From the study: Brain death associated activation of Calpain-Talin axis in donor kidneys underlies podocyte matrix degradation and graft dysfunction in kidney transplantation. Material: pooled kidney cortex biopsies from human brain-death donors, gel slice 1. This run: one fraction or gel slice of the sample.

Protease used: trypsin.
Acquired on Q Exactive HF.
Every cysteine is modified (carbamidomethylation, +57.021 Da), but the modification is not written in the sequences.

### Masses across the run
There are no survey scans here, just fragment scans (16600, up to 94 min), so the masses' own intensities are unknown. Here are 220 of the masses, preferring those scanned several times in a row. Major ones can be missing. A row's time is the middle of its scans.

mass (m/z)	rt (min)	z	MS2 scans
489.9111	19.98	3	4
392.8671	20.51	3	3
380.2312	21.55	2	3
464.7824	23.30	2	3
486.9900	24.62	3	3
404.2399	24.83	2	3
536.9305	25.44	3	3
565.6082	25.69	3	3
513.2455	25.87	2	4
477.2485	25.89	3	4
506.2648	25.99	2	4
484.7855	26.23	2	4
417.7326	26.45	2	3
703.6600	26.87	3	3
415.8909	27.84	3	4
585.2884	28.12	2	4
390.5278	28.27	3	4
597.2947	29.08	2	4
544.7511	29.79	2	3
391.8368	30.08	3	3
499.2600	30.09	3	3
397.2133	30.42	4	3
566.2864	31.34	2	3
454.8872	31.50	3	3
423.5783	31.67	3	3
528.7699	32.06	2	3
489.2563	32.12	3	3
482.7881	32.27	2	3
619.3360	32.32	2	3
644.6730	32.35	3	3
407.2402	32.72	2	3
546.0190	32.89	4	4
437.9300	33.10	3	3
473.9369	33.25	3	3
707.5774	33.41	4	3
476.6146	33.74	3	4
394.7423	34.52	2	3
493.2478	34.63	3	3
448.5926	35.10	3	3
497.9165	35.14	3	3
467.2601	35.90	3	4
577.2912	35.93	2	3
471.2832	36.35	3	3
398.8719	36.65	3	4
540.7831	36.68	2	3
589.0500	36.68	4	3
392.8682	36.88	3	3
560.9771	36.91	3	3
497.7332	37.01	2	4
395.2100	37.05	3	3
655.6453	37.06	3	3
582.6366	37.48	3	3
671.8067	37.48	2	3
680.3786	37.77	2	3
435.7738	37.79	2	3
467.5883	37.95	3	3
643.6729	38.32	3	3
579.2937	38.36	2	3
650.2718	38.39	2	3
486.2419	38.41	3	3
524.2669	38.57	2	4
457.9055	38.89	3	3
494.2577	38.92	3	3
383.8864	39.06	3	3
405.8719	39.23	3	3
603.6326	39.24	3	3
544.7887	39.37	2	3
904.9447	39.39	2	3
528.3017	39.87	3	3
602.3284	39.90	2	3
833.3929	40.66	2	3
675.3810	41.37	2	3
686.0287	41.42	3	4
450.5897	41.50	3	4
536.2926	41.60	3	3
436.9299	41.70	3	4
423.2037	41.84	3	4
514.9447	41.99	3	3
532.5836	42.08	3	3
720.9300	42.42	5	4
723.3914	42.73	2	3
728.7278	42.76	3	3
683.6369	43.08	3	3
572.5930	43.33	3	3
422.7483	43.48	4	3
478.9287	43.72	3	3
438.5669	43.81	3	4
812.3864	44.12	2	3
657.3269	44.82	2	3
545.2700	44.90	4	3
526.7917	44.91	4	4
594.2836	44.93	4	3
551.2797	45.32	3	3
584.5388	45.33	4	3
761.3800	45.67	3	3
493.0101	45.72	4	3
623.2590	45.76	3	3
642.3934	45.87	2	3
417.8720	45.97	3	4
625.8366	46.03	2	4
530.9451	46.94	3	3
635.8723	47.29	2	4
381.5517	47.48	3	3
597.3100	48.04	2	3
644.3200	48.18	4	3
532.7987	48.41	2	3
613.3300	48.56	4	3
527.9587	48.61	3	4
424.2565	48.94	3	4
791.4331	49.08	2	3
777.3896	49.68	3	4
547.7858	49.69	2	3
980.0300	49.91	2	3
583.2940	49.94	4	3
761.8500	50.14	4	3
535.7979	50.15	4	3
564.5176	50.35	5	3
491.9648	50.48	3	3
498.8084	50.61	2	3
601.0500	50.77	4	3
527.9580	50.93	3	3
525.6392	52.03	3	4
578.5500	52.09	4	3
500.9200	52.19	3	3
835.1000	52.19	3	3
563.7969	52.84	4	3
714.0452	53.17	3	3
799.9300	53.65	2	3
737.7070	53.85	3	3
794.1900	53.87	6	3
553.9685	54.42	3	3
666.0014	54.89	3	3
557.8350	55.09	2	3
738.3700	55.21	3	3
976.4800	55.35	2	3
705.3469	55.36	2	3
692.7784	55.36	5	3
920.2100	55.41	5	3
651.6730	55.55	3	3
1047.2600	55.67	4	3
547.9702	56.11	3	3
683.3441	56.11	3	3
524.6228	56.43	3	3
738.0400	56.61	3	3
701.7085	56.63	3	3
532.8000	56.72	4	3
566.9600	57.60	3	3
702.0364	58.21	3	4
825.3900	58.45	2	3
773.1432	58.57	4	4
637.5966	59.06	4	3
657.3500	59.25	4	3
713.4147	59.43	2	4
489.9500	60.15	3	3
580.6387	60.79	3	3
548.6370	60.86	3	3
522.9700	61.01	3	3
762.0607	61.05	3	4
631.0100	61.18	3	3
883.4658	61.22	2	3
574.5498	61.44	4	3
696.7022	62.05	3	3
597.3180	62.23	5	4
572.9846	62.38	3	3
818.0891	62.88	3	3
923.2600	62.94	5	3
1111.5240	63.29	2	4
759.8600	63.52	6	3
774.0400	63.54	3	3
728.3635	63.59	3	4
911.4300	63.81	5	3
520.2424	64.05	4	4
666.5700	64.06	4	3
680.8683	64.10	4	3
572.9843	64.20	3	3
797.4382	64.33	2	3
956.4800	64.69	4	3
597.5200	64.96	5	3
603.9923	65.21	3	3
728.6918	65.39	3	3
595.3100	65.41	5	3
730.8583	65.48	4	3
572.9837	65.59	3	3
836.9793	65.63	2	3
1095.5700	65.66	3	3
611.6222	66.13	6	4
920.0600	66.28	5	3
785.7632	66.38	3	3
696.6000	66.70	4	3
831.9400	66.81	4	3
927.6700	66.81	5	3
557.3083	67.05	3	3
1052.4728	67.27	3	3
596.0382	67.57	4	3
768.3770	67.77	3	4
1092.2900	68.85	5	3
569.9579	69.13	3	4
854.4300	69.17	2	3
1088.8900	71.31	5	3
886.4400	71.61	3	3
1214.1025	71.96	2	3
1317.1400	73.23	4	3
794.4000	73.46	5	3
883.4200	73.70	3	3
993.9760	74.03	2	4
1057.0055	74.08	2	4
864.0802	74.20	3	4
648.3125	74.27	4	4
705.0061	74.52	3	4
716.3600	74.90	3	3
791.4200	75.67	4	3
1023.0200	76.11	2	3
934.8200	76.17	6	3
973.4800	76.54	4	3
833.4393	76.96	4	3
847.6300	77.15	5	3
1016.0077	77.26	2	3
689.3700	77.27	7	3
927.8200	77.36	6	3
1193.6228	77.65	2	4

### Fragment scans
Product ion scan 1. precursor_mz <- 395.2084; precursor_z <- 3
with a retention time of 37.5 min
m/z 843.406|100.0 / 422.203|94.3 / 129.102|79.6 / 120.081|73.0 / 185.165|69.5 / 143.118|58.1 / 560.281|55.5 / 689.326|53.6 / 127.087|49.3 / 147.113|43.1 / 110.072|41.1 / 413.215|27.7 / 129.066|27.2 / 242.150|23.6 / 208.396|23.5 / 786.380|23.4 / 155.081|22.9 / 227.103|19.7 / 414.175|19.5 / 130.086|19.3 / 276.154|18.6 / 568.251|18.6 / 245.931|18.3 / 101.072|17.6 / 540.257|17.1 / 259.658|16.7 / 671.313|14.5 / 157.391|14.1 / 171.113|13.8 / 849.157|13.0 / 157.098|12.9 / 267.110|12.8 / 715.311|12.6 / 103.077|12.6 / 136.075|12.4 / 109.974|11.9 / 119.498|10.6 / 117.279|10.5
Proposed peptide: AGLVGPEFHEK (prob. 99%)
Protein: Plectin (PLEC, Q15149)
What each peak is: y7 843.406, y7++ 422.203, y1-H2O 129.102, Imm-F 120.081, internal GL-CO 143.118, y4 560.281, y5 689.326, internal GP-CO 127.087, y1 147.113, Imm-H 110.072, y3 413.215, b2 129.066, b3 242.150, y6 786.380, internal GP 155.081, internal PE 227.103, internal EFH 414.175, y1-NH3 130.086, y2 276.154, a2 101.072, y5-H2O 671.313, internal GL 171.113, internal VG 157.098, internal HE 267.110

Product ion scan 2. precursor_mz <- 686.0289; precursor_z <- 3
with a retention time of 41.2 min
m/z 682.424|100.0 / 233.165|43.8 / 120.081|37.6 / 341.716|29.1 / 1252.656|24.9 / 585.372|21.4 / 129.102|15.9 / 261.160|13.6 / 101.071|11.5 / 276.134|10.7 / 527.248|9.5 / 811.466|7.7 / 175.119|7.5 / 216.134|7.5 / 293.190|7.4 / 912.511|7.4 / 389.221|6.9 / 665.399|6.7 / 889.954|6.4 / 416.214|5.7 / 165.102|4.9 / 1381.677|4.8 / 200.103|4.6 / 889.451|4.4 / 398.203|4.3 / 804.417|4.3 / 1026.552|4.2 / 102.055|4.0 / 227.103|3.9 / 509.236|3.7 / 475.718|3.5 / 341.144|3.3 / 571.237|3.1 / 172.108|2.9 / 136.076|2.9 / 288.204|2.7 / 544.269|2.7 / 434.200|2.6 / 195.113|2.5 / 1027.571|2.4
Proposed peptide: IFQASKEPENTEPPTVIR (prob. 99%)
Protein: Low-density lipoprotein receptor-related protein 2 (LRP2, P98164)
What each peak is: y6 682.424, a2 233.165, Imm-F 120.081, y6++ 341.716, y11 1252.656, y5 585.372, b2 261.160, Imm-Q 101.071, internal FQ 276.134, y7 811.466, y1 175.119, internal SK 216.134, y5++ 293.190, y8 912.511, b3 389.221, y6-NH3 665.399, y16-NH3++ 889.954, internal ASKE 416.214, y12 1381.677, internal QA 200.103, y16-H2O++ 889.451, b7 804.417, y9 1026.552, Imm-E 102.055, internal EP 227.103, internal PEN 341.144, internal PENTE 571.237, internal QA-CO 172.108, y2 288.204, internal FQAS 434.200, internal PP 195.113

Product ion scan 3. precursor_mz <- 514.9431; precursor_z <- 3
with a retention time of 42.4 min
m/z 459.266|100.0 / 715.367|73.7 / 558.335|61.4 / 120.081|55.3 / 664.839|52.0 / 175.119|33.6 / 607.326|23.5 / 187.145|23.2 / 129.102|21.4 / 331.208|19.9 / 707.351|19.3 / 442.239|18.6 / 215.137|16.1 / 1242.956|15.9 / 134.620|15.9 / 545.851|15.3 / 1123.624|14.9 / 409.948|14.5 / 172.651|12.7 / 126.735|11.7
Proposed peptide: LTDRWQNAVQGVR (prob. 99%)
Protein: Nesprin-2 (SYNE2, Q8WXH0)
What each peak is: y4 459.266, y12++ 715.367, y5 558.335, y11++ 664.839, y1 175.119, y10++ 607.326, a2 187.145, y3 331.208, y4-NH3 442.239, b2 215.137

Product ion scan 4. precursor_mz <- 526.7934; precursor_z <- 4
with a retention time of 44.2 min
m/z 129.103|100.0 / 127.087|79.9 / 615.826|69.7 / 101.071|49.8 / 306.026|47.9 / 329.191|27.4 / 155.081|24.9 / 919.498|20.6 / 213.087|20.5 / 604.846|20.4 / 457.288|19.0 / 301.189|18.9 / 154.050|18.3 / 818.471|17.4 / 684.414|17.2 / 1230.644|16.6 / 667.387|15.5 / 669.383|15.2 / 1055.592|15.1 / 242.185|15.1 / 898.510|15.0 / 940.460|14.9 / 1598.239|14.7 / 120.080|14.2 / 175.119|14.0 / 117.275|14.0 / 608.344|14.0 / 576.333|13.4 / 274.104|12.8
Proposed peptide: GPQVSGELKGPGVDVNLKGPR (prob. 90%)
Protein: Neuroblast differentiation-associated protein AHNAK (AHNAK, Q09666)
What each peak is: a2 127.087, Imm-Q 101.071, y3 329.191, b2 155.081, y12++ 604.846, y4 457.288, y16++ 818.471, y6 684.414, y6-NH3 667.387, y8 898.510, y1 175.119, y11++ 576.333, internal SGE 274.104

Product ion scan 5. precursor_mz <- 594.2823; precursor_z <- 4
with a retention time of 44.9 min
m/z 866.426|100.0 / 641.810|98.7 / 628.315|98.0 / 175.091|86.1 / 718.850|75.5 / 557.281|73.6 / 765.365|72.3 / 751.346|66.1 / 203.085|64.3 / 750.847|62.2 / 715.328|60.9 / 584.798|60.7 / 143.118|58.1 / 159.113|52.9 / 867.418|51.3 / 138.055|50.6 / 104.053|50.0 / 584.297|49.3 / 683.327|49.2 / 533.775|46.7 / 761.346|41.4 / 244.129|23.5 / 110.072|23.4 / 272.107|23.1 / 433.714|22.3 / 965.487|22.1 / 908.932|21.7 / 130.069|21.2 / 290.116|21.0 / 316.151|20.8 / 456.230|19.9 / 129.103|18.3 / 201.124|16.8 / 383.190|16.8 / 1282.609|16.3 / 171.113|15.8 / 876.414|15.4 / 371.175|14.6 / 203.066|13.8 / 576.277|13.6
Proposed peptide: MASVGLSDIAM[Oxidation]DTTVTHATSHGR (prob. 99%)
Protein: Basement membrane-specific heparan sulfate proteoglycan core protein (HSPG2, P98160)
What each peak is: y8 866.426, y12++ 641.810, y6 628.315, a2 175.091, y14-CH4SO++ 718.850, y5 557.281, y7 765.365, y14++ 13C 751.346, b2 203.085, y14++ 750.847, y13++ 715.328, y11++ 13C 584.798, internal GL-CO 143.118, Imm-M 104.053, y11++ 584.297, y13-CH4SO++ 683.327, y10++ 533.775, b8 761.346, internal SVG 244.129, Imm-H 110.072, b3-H2O 272.107, y8++ 433.714, y9 965.487, b3 290.116, internal LSD 316.151, y4 456.230, internal LS 201.124, y7++ 383.190, y12 1282.609, internal GL 171.113, b4-H2O 371.175, internal SD 203.066

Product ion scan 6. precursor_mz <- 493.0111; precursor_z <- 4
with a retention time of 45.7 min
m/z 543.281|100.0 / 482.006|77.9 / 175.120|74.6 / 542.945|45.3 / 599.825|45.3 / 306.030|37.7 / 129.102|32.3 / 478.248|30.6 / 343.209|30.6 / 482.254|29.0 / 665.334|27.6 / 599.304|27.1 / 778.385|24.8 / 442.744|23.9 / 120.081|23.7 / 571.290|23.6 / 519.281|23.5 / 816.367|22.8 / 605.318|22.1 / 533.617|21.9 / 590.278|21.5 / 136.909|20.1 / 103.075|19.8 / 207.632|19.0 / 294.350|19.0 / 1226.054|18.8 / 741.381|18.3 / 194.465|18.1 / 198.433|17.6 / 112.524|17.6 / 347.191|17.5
Proposed peptide: TRRPEMLLRPESCPAR (prob. 99%)
Protein: Agrin (AGRN, O00468)
What each peak is: y9++ 543.281, y1 175.120, b13+++ 542.945, y10++ 599.825, y3 343.209, y11++ 665.334, y13++ 778.385, b7++ 442.744, y14+++ 571.290, y7 816.367, y5 590.278, b3++ 207.632

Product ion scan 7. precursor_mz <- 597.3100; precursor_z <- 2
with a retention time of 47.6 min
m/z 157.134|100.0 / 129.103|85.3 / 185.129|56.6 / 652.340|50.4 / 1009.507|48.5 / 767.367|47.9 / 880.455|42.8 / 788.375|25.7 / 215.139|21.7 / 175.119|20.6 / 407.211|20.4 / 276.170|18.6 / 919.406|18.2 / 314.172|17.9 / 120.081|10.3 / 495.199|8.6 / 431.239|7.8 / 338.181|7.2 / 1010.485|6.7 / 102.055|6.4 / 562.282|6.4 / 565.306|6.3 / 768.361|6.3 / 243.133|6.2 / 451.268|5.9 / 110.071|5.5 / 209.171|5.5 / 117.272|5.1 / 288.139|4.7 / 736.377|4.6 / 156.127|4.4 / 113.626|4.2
Proposed peptide: ALELDSNLYR (prob. 99%)
Protein: Myosin-9 (MYH9, P35579)
What each peak is: a2 157.134, b2 185.129, y5 652.340, y8 1009.507, y6 767.367, y7 880.455, internal LE-CO 215.139, y1 175.119, b3 314.172, y2 338.181, Imm-E 102.055, y4 565.306, internal LE 243.133, y3 451.268

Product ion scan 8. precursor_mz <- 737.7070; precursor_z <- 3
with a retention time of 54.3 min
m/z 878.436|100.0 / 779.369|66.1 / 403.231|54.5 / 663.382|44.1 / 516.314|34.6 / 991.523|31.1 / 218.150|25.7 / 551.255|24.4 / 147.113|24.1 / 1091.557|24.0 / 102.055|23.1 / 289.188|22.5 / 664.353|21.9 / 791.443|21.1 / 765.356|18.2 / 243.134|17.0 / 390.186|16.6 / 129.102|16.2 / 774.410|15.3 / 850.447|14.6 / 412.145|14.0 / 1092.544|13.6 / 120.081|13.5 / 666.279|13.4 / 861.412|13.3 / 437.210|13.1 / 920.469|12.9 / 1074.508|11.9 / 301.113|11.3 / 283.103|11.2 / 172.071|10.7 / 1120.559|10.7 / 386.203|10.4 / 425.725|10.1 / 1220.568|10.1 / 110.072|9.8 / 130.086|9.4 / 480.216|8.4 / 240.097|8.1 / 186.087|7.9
Proposed peptide: LGEHNIDVLEGNEQFINAAK (prob. 99%)
Protein: Trypsin (P00761, Sus scrofa), a common contaminant
What each peak is: b8 878.436, b7 779.369, y4 403.231, y6 663.382, y5 516.314, b9 991.523, y2 218.150, b5 551.255, y1 147.113, y10 1091.557, Imm-E 102.055, y3 289.188, b6 664.353, y7 791.443, internal LE 243.134, b7++ 390.186, y1-H2O 129.102, y7-NH3 774.410, a8 850.447, Imm-F 120.081, b8-NH3 861.412, b4 437.210, y8 920.469, y10-NH3 1074.508, internal EGN 301.113, internal EGN-H2O 283.103, internal GN 172.071, b10 1120.559, y4-NH3 386.203, Imm-H 110.072, y1-NH3 130.086, internal NA 186.087

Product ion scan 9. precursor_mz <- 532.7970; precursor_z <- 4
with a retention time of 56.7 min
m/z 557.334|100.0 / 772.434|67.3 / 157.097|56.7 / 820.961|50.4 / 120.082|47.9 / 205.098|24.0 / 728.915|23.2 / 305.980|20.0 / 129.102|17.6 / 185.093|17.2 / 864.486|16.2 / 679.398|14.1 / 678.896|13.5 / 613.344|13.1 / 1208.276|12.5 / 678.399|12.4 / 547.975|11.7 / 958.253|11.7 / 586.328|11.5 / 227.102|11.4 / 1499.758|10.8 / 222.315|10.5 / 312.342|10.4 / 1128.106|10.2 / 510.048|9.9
Proposed peptide: FGVPSPSTLEPHPRPLLQR (prob. 90%)
Protein: Tenascin-X (TNXB, P22105) (or a close relative)
What each peak is: y9++ 557.334, y13++ 772.434, internal GV 157.097, y14++ 820.961, Imm-F 120.082, b2 205.098, y12++ 728.915, internal GV-CO 129.102, internal PS 185.093, y15++ 864.486, y11++ 13C2 679.398, y11++ 13C 678.896, y10-NH3++ 613.344, y11++ 678.399, internal EP 227.102

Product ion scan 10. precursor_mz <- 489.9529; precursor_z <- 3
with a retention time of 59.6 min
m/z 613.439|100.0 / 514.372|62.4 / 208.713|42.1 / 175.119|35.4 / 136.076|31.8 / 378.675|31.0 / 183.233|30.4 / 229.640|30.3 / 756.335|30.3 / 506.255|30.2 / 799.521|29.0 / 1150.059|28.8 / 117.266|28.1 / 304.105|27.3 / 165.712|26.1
Proposed peptide: RHPDYSVVLLLR (prob. 90%)
Protein: Albumin (ALB, P02768)
What each peak is: y5 613.439, y4 514.372, y1 175.119, Imm-Y 136.076, b6++ 378.675, b6 756.335

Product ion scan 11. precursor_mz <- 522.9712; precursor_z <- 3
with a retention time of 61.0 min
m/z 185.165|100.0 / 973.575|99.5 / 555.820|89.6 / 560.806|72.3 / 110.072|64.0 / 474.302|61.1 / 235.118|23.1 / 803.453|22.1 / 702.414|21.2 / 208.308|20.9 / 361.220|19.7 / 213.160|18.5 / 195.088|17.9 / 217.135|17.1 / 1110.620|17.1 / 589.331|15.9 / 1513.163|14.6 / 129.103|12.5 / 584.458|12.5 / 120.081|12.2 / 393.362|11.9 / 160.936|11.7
Proposed peptide: IVFPHGITLDLVSR (prob. 99%)
Protein: Prolow-density lipoprotein receptor-related protein 1 (LRP1, Q07954)
What each peak is: a2 185.165, y9 973.575, y10++ 555.820, Imm-H 110.072, y4 474.302, internal PH 235.118, y7 803.453, y6 702.414, y3 361.220, b2 213.160, internal HG 195.088, y10 1110.620, y5 589.331, Imm-F 120.081

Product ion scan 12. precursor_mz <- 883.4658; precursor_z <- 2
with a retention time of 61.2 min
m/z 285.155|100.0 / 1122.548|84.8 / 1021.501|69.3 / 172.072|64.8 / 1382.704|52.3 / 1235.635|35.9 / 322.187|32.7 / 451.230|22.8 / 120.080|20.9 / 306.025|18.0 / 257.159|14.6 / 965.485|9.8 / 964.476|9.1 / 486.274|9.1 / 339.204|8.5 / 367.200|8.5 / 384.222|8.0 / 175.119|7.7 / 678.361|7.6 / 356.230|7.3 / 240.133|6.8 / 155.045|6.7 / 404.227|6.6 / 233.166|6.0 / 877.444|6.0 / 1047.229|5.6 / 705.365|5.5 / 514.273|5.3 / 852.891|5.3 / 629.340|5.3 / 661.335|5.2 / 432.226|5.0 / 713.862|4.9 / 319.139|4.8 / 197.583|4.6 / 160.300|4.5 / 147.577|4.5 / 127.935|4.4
Proposed peptide: GNLVFLTGSAQNIEFR (prob. 99%)
Protein: Cubilin (CUBN, O60494)
What each peak is: b3 285.155, y10 1122.548, y9 1021.501, b2 172.072, y12 1382.704, y11 1235.635, y2 322.187, y3 451.230, Imm-F 120.080, a3 257.159, y8 13C 965.485, y8 964.476, b4-NH3 367.200, b4 384.222, y1 175.119, y5 678.361, a4 356.230, b2-NH3 155.045, y7 877.444, b5-NH3 514.273, y5-NH3 661.335

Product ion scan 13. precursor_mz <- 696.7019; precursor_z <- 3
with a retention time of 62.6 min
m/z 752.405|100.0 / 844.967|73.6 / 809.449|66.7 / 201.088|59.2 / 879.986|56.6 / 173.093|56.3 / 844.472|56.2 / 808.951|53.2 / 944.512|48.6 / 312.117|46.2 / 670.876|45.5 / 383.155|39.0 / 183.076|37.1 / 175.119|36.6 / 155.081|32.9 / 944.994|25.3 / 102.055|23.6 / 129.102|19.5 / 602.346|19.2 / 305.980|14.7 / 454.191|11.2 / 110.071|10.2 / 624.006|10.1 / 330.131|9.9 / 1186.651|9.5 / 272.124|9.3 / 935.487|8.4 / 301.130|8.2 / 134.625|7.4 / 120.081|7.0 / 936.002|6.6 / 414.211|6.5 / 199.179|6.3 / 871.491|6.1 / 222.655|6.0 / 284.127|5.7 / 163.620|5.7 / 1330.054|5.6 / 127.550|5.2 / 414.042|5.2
Proposed peptide: EAEAAIYHLQLFEELRR (prob. 99%)
Protein: Pyruvate kinase PKM (PKM, P14618)
What each peak is: y11++ 752.405, y13++ 13C 844.967, y12++ 13C 809.449, b2 201.088, y14++ 879.986, a2 173.093, y13++ 844.472, y12++ 808.951, y15++ 944.512, b3-H2O 312.117, y10++ 670.876, b4-H2O 383.155, b2-H2O 183.076, y1 175.119, a1 102.055, y9++ 602.346, b5-H2O 454.191, Imm-H 110.071, b3 330.131, y9-NH3 1186.651, internal AEA 272.124, internal YH 301.130, Imm-F 120.081, y15-NH3++ 936.002, y3++ 222.655

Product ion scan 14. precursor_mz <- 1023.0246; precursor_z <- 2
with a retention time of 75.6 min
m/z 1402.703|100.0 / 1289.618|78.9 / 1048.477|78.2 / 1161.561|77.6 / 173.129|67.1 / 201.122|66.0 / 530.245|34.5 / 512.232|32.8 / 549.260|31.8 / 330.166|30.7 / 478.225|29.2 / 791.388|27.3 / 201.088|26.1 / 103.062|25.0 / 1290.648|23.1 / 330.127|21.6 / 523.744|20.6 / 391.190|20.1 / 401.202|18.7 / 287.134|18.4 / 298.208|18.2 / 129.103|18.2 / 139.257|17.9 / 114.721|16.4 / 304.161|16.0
Proposed peptide: SLEAEILQLQEELASSER (prob. 99%)
Protein: Myosin-10 (MYH10, P35580)
What each peak is: y12 1402.703, y11 1289.618, y9 1048.477, y10 1161.561, a2 173.129, b2 201.122, b5 530.245, b5-H2O 512.232, y5 549.260, b3 330.166, y4 478.225, y7 791.388, internal EA 201.088, internal EAE 330.127, y3 391.190, b4 401.202, y2-NH3 287.134, y2 304.161

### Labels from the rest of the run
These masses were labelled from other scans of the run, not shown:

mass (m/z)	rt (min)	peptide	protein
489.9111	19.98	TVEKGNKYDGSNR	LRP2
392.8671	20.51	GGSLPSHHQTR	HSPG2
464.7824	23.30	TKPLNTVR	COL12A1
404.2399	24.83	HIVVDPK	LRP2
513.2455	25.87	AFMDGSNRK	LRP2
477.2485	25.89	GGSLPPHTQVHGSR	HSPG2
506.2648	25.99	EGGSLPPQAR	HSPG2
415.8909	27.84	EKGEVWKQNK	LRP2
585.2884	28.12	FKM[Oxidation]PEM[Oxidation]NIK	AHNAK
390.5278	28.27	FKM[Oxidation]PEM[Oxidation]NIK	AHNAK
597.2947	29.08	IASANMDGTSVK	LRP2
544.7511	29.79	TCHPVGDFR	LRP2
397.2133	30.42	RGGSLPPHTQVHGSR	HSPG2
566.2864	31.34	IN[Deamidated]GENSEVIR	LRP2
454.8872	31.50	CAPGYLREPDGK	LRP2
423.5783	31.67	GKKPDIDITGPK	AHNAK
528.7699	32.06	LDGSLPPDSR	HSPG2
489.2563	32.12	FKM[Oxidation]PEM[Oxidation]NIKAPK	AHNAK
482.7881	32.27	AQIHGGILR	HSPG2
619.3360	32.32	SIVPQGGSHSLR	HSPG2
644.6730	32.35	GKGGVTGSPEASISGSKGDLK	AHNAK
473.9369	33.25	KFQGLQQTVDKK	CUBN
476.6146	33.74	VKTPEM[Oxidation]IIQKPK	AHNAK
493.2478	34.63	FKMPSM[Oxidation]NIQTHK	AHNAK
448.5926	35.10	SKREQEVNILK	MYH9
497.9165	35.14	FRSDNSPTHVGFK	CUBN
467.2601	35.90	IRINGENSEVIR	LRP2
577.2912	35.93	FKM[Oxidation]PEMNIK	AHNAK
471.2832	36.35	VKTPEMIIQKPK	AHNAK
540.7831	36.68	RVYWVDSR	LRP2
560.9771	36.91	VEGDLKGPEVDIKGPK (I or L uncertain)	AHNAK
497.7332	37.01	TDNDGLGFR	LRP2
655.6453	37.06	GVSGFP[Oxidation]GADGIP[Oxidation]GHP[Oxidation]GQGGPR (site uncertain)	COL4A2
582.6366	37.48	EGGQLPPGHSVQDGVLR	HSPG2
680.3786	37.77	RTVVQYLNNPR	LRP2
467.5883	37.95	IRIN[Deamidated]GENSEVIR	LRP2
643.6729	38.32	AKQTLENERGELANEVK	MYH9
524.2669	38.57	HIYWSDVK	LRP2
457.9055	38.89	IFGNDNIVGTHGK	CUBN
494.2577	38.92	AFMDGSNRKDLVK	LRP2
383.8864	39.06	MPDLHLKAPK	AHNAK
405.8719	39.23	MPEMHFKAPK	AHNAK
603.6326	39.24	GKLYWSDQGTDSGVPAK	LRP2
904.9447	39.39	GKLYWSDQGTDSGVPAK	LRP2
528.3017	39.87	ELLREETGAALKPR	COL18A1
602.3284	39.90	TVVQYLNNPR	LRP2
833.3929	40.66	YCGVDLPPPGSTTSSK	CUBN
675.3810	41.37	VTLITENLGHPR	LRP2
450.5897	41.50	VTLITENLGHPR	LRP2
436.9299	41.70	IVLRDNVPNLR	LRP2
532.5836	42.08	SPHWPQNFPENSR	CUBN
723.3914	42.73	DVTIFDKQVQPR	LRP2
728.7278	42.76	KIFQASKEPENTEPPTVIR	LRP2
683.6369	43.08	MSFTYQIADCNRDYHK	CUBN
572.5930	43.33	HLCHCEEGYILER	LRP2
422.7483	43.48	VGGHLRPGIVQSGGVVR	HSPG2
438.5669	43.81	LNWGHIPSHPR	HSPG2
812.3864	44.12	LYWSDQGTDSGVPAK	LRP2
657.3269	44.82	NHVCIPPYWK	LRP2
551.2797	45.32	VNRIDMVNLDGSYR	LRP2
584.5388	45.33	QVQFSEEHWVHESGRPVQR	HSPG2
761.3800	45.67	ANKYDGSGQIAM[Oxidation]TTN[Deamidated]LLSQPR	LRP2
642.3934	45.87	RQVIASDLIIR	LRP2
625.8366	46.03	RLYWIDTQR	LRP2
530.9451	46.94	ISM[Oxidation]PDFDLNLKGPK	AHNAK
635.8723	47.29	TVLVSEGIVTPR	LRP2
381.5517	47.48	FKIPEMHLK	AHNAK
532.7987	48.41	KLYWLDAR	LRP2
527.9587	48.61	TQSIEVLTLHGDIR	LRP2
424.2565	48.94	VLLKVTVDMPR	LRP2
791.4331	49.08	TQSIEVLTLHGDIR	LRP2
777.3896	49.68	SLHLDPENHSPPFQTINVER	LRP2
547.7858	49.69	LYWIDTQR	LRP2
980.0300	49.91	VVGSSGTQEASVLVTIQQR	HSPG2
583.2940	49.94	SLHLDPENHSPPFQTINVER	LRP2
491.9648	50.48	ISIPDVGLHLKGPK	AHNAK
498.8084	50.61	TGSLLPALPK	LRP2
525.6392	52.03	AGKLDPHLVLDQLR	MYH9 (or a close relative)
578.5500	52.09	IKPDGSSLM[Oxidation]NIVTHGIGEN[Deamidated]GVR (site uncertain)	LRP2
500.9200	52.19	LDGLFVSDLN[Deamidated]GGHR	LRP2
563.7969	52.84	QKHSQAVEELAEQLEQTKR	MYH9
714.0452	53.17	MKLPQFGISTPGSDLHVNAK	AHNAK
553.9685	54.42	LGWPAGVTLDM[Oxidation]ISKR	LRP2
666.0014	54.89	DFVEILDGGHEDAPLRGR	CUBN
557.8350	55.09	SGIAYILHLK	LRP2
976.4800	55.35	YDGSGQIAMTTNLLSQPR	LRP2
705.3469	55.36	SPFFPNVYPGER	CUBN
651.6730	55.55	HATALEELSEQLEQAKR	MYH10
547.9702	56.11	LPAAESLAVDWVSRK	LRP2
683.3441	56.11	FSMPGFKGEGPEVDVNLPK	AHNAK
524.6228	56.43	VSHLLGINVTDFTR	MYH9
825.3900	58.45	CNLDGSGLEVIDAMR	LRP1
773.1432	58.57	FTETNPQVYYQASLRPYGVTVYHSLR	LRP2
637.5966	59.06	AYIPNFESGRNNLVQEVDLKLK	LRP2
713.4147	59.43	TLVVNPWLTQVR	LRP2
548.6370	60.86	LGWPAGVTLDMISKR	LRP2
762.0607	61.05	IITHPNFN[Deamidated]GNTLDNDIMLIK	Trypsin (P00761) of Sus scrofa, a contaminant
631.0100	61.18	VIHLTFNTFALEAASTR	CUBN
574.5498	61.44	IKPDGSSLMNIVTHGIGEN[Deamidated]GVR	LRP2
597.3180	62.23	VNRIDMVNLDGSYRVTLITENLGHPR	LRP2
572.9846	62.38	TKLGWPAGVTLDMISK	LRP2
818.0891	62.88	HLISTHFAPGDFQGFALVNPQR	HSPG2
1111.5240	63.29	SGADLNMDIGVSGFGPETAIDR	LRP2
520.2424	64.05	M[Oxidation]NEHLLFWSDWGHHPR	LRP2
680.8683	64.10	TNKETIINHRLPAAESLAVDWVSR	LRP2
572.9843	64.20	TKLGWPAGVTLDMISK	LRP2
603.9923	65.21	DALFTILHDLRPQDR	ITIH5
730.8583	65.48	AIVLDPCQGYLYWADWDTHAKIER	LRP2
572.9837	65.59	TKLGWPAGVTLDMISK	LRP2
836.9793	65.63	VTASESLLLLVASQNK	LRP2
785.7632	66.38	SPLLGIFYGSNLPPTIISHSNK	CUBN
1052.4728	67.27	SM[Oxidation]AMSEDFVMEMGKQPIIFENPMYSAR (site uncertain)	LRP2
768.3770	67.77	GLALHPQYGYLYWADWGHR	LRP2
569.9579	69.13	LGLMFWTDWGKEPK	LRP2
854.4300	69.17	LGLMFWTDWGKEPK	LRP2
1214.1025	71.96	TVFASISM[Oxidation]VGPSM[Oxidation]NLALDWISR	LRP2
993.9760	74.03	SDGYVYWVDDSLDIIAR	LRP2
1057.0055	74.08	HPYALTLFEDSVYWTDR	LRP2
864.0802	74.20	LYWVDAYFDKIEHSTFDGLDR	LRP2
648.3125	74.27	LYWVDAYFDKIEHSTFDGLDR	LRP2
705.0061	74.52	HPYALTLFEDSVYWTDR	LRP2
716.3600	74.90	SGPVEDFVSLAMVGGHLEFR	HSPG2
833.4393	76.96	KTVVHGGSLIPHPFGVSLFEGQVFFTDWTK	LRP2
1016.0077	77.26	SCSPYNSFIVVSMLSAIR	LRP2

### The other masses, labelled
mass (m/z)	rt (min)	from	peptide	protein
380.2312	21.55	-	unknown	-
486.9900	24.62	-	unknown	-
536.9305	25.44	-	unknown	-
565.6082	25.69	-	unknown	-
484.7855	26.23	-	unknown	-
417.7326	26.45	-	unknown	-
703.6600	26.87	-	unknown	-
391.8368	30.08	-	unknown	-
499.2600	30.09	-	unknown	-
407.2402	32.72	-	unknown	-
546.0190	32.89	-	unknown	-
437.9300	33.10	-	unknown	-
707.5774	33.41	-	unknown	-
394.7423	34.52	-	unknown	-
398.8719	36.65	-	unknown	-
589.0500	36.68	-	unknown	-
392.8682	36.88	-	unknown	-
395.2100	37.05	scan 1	AGLVGPEFHEK	PLEC
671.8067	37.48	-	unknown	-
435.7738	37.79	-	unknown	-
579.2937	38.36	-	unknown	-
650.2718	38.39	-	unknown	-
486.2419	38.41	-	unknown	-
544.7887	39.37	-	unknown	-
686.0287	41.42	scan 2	IFQASKEPENTEPPTVIR	LRP2
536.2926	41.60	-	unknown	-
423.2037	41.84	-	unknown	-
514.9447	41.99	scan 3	LTDRWQNAVQGVR	SYNE2
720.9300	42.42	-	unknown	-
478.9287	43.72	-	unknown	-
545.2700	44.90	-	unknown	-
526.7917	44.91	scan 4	GPQVSGELKGPGVDVNLKGPR	AHNAK
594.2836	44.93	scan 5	MASVGLSDIAM[Oxidation]DTTVTHATSHGR	HSPG2
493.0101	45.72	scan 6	TRRPEMLLRPESCPAR	AGRN
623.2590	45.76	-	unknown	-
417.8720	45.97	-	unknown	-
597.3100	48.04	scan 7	ALELDSNLYR	MYH9
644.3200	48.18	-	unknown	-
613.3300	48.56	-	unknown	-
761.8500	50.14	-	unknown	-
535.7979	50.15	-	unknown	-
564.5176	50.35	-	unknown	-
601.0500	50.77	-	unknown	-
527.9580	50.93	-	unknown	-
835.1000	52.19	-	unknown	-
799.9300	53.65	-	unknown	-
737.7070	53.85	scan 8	LGEHNIDVLEGNEQFINAAK	Trypsin (P00761) of Sus scrofa, a contaminant
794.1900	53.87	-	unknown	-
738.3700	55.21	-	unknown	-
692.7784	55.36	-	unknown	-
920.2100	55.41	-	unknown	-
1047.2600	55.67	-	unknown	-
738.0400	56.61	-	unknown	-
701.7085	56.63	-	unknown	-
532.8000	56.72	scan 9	FGVPSPSTLEPHPRPLLQR	TNXB (or a close relative)
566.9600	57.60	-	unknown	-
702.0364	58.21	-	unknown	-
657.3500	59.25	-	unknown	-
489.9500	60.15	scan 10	RHPDYSVVLLLR	ALB
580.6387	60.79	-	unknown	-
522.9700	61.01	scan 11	IVFPHGITLDLVSR	LRP1
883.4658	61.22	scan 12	GNLVFLTGSAQNIEFR	CUBN
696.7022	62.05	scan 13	EAEAAIYHLQLFEELRR	PKM
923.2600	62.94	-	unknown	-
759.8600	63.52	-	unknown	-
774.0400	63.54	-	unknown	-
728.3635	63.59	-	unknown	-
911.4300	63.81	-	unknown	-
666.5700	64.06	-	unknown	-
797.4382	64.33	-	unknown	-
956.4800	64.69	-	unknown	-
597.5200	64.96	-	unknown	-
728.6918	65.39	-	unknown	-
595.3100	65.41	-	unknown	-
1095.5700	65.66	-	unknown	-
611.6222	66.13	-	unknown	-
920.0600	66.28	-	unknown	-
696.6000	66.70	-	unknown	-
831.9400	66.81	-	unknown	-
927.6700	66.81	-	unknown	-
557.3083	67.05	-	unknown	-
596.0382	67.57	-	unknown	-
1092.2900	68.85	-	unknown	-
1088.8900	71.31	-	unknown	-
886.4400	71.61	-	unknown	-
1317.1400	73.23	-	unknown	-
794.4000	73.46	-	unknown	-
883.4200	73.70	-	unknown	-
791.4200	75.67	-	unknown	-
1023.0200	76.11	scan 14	SLEAEILQLQEELASSER	MYH10
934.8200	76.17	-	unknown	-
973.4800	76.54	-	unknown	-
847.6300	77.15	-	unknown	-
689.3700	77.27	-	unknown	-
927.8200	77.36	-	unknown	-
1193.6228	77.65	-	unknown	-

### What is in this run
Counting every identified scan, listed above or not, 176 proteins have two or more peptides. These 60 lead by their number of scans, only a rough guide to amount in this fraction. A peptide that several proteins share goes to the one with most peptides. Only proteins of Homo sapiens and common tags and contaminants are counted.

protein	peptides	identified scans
Low-density lipoprotein receptor-related protein 2 (LRP2, P98164)	233	696
Neuroblast differentiation-associated protein AHNAK (AHNAK, Q09666)	258	427
Basement membrane-specific heparan sulfate proteoglycan core protein (HSPG2, P98160)	140	248
Myosin-9 (MYH9, P35579)	121	167
Plectin (PLEC, Q15149)	152	161
Cubilin (CUBN, O60494)	91	151
Nesprin-2 (SYNE2, Q8WXH0)	118	125
Collagen alpha-1(XII) chain (COL12A1, Q99715)	95	108
Microtubule-actin cross-linking factor 1, isoforms 1/2/3/4/5 (MACF1, Q9UPN3)	92	99
Cytoplasmic dynein 1 heavy chain 1 (DYNC1H1, Q14204)	88	95
E3 ubiquitin-protein ligase UBR4 (UBR4, Q5T4S7)	77	83
Prolow-density lipoprotein receptor-related protein 1 (LRP1, Q07954)	63	74
Spectrin beta chain, non-erythrocytic 1 (SPTBN1, Q01082)	64	69
Laminin subunit alpha-5 (LAMA5, O15230)	55	60
E3 ubiquitin-protein ligase HUWE1 (HUWE1, Q7Z6Z7)	54	56
Spectrin alpha chain, non-erythrocytic 1 (SPTAN1, Q13813)	49	55
Myosin-10 (MYH10, P35580)	45	53
Agrin (AGRN, O00468)	40	52
Talin-1 (TLN1, Q9Y490)	43	48
Tenascin-X (TNXB, P22105)	42	48
Lipopolysaccharide-responsive and beige-like anchor protein (LRBA, P50851)	42	46
Apolipoprotein B-100 (APOB, P04114)	40	41
Clathrin heavy chain 1 (CLTC, Q00610)	32	39
Filamin-A (FLNA, P21333)	36	38
Collagen alpha-3(VI) chain (COL6A3, P12111)	31	36
Keratin, type II cytoskeletal 1 (KRT1, P04264), a common contaminant	25	34
Collagen alpha-1(XIV) chain (COL14A1, Q05707)	29	31
Maltase-glucoamylase (MGAM, O43451)	26	31
E3 ubiquitin-protein ligase RNF213 (RNF213, Q63HN8)	29	29
Filamin-B (FLNB, O75369)	29	29
Myosin-11 (MYH11, P35749)	28	28
NAD(P) transhydrogenase, mitochondrial (NNT, Q13423)	26	26
Keratin, type I cytoskeletal 10 (KRT10, P13645), a common contaminant	18	19
DNA-dependent protein kinase catalytic subunit (PRKDC, P78527)	18	18
Collagen alpha-1(XVIII) chain (COL18A1, P39060)	15	18
ADP/ATP translocase 2 (SLC25A5, P05141)	14	18
Solute carrier family 25 member 3 (SLC25A3, Q00325)	13	18
Keratin, type II cytoskeletal 2 epidermal (KRT2, P35908), a common contaminant	14	16
Trypsin (P00761, Sus scrofa), a common contaminant	5	16
Intermembrane lipid transfer protein VPS13C (VPS13C, Q709C8)	15	15
Nesprin-1 (SYNE1, Q8NF91)	14	14
Laminin subunit gamma-1 (LAMC1, P11047)	12	13
Inter-alpha-trypsin inhibitor heavy chain H5 (ITIH5, Q86UX2)	11	13
Collagen alpha-1(XV) chain (COL15A1, P39059)	10	13
Albumin (ALB, P02769, Bos taurus), a common contaminant	9	13
Sodium/potassium-transporting ATPase subunit alpha-1 (ATP1A1, P05023)	12	12
Nuclear mitotic apparatus protein 1 (NUMA1, Q14980)	12	12
Pyruvate kinase PKM (PKM, P14618)	10	11
Collagen alpha-1(VI) chain (COL6A1, P12109)	9	11
Collagen alpha-1(IV) chain (COL4A1, P02462)	6	11
Dipeptidyl peptidase 4 (DPP4, P27487)	10	10
Apolipoprotein(a) (LPA, P08519)	10	10
Ankyrin-2 (ANK2, Q01484)	10	10
ATP synthase F(1) complex subunit alpha, mitochondrial (ATP5F1A, P25705)	9	10
Keratin, type I cytoskeletal 9 (KRT9, P35527), a common contaminant	8	10
Albumin (ALB, P02768)	8	10
C4b-binding protein alpha chain (C4BPA, P04003)	9	9
Solute carrier family 12 member 1 (SLC12A1, Q13621)	9	9
All-trans-retinol dehydrogenase [NAD(+)] ADH1B (ADH1B, P00325)	9	9
Actin, cytoplasmic 2 (ACTG1, P63261) (or a close relative)	8	9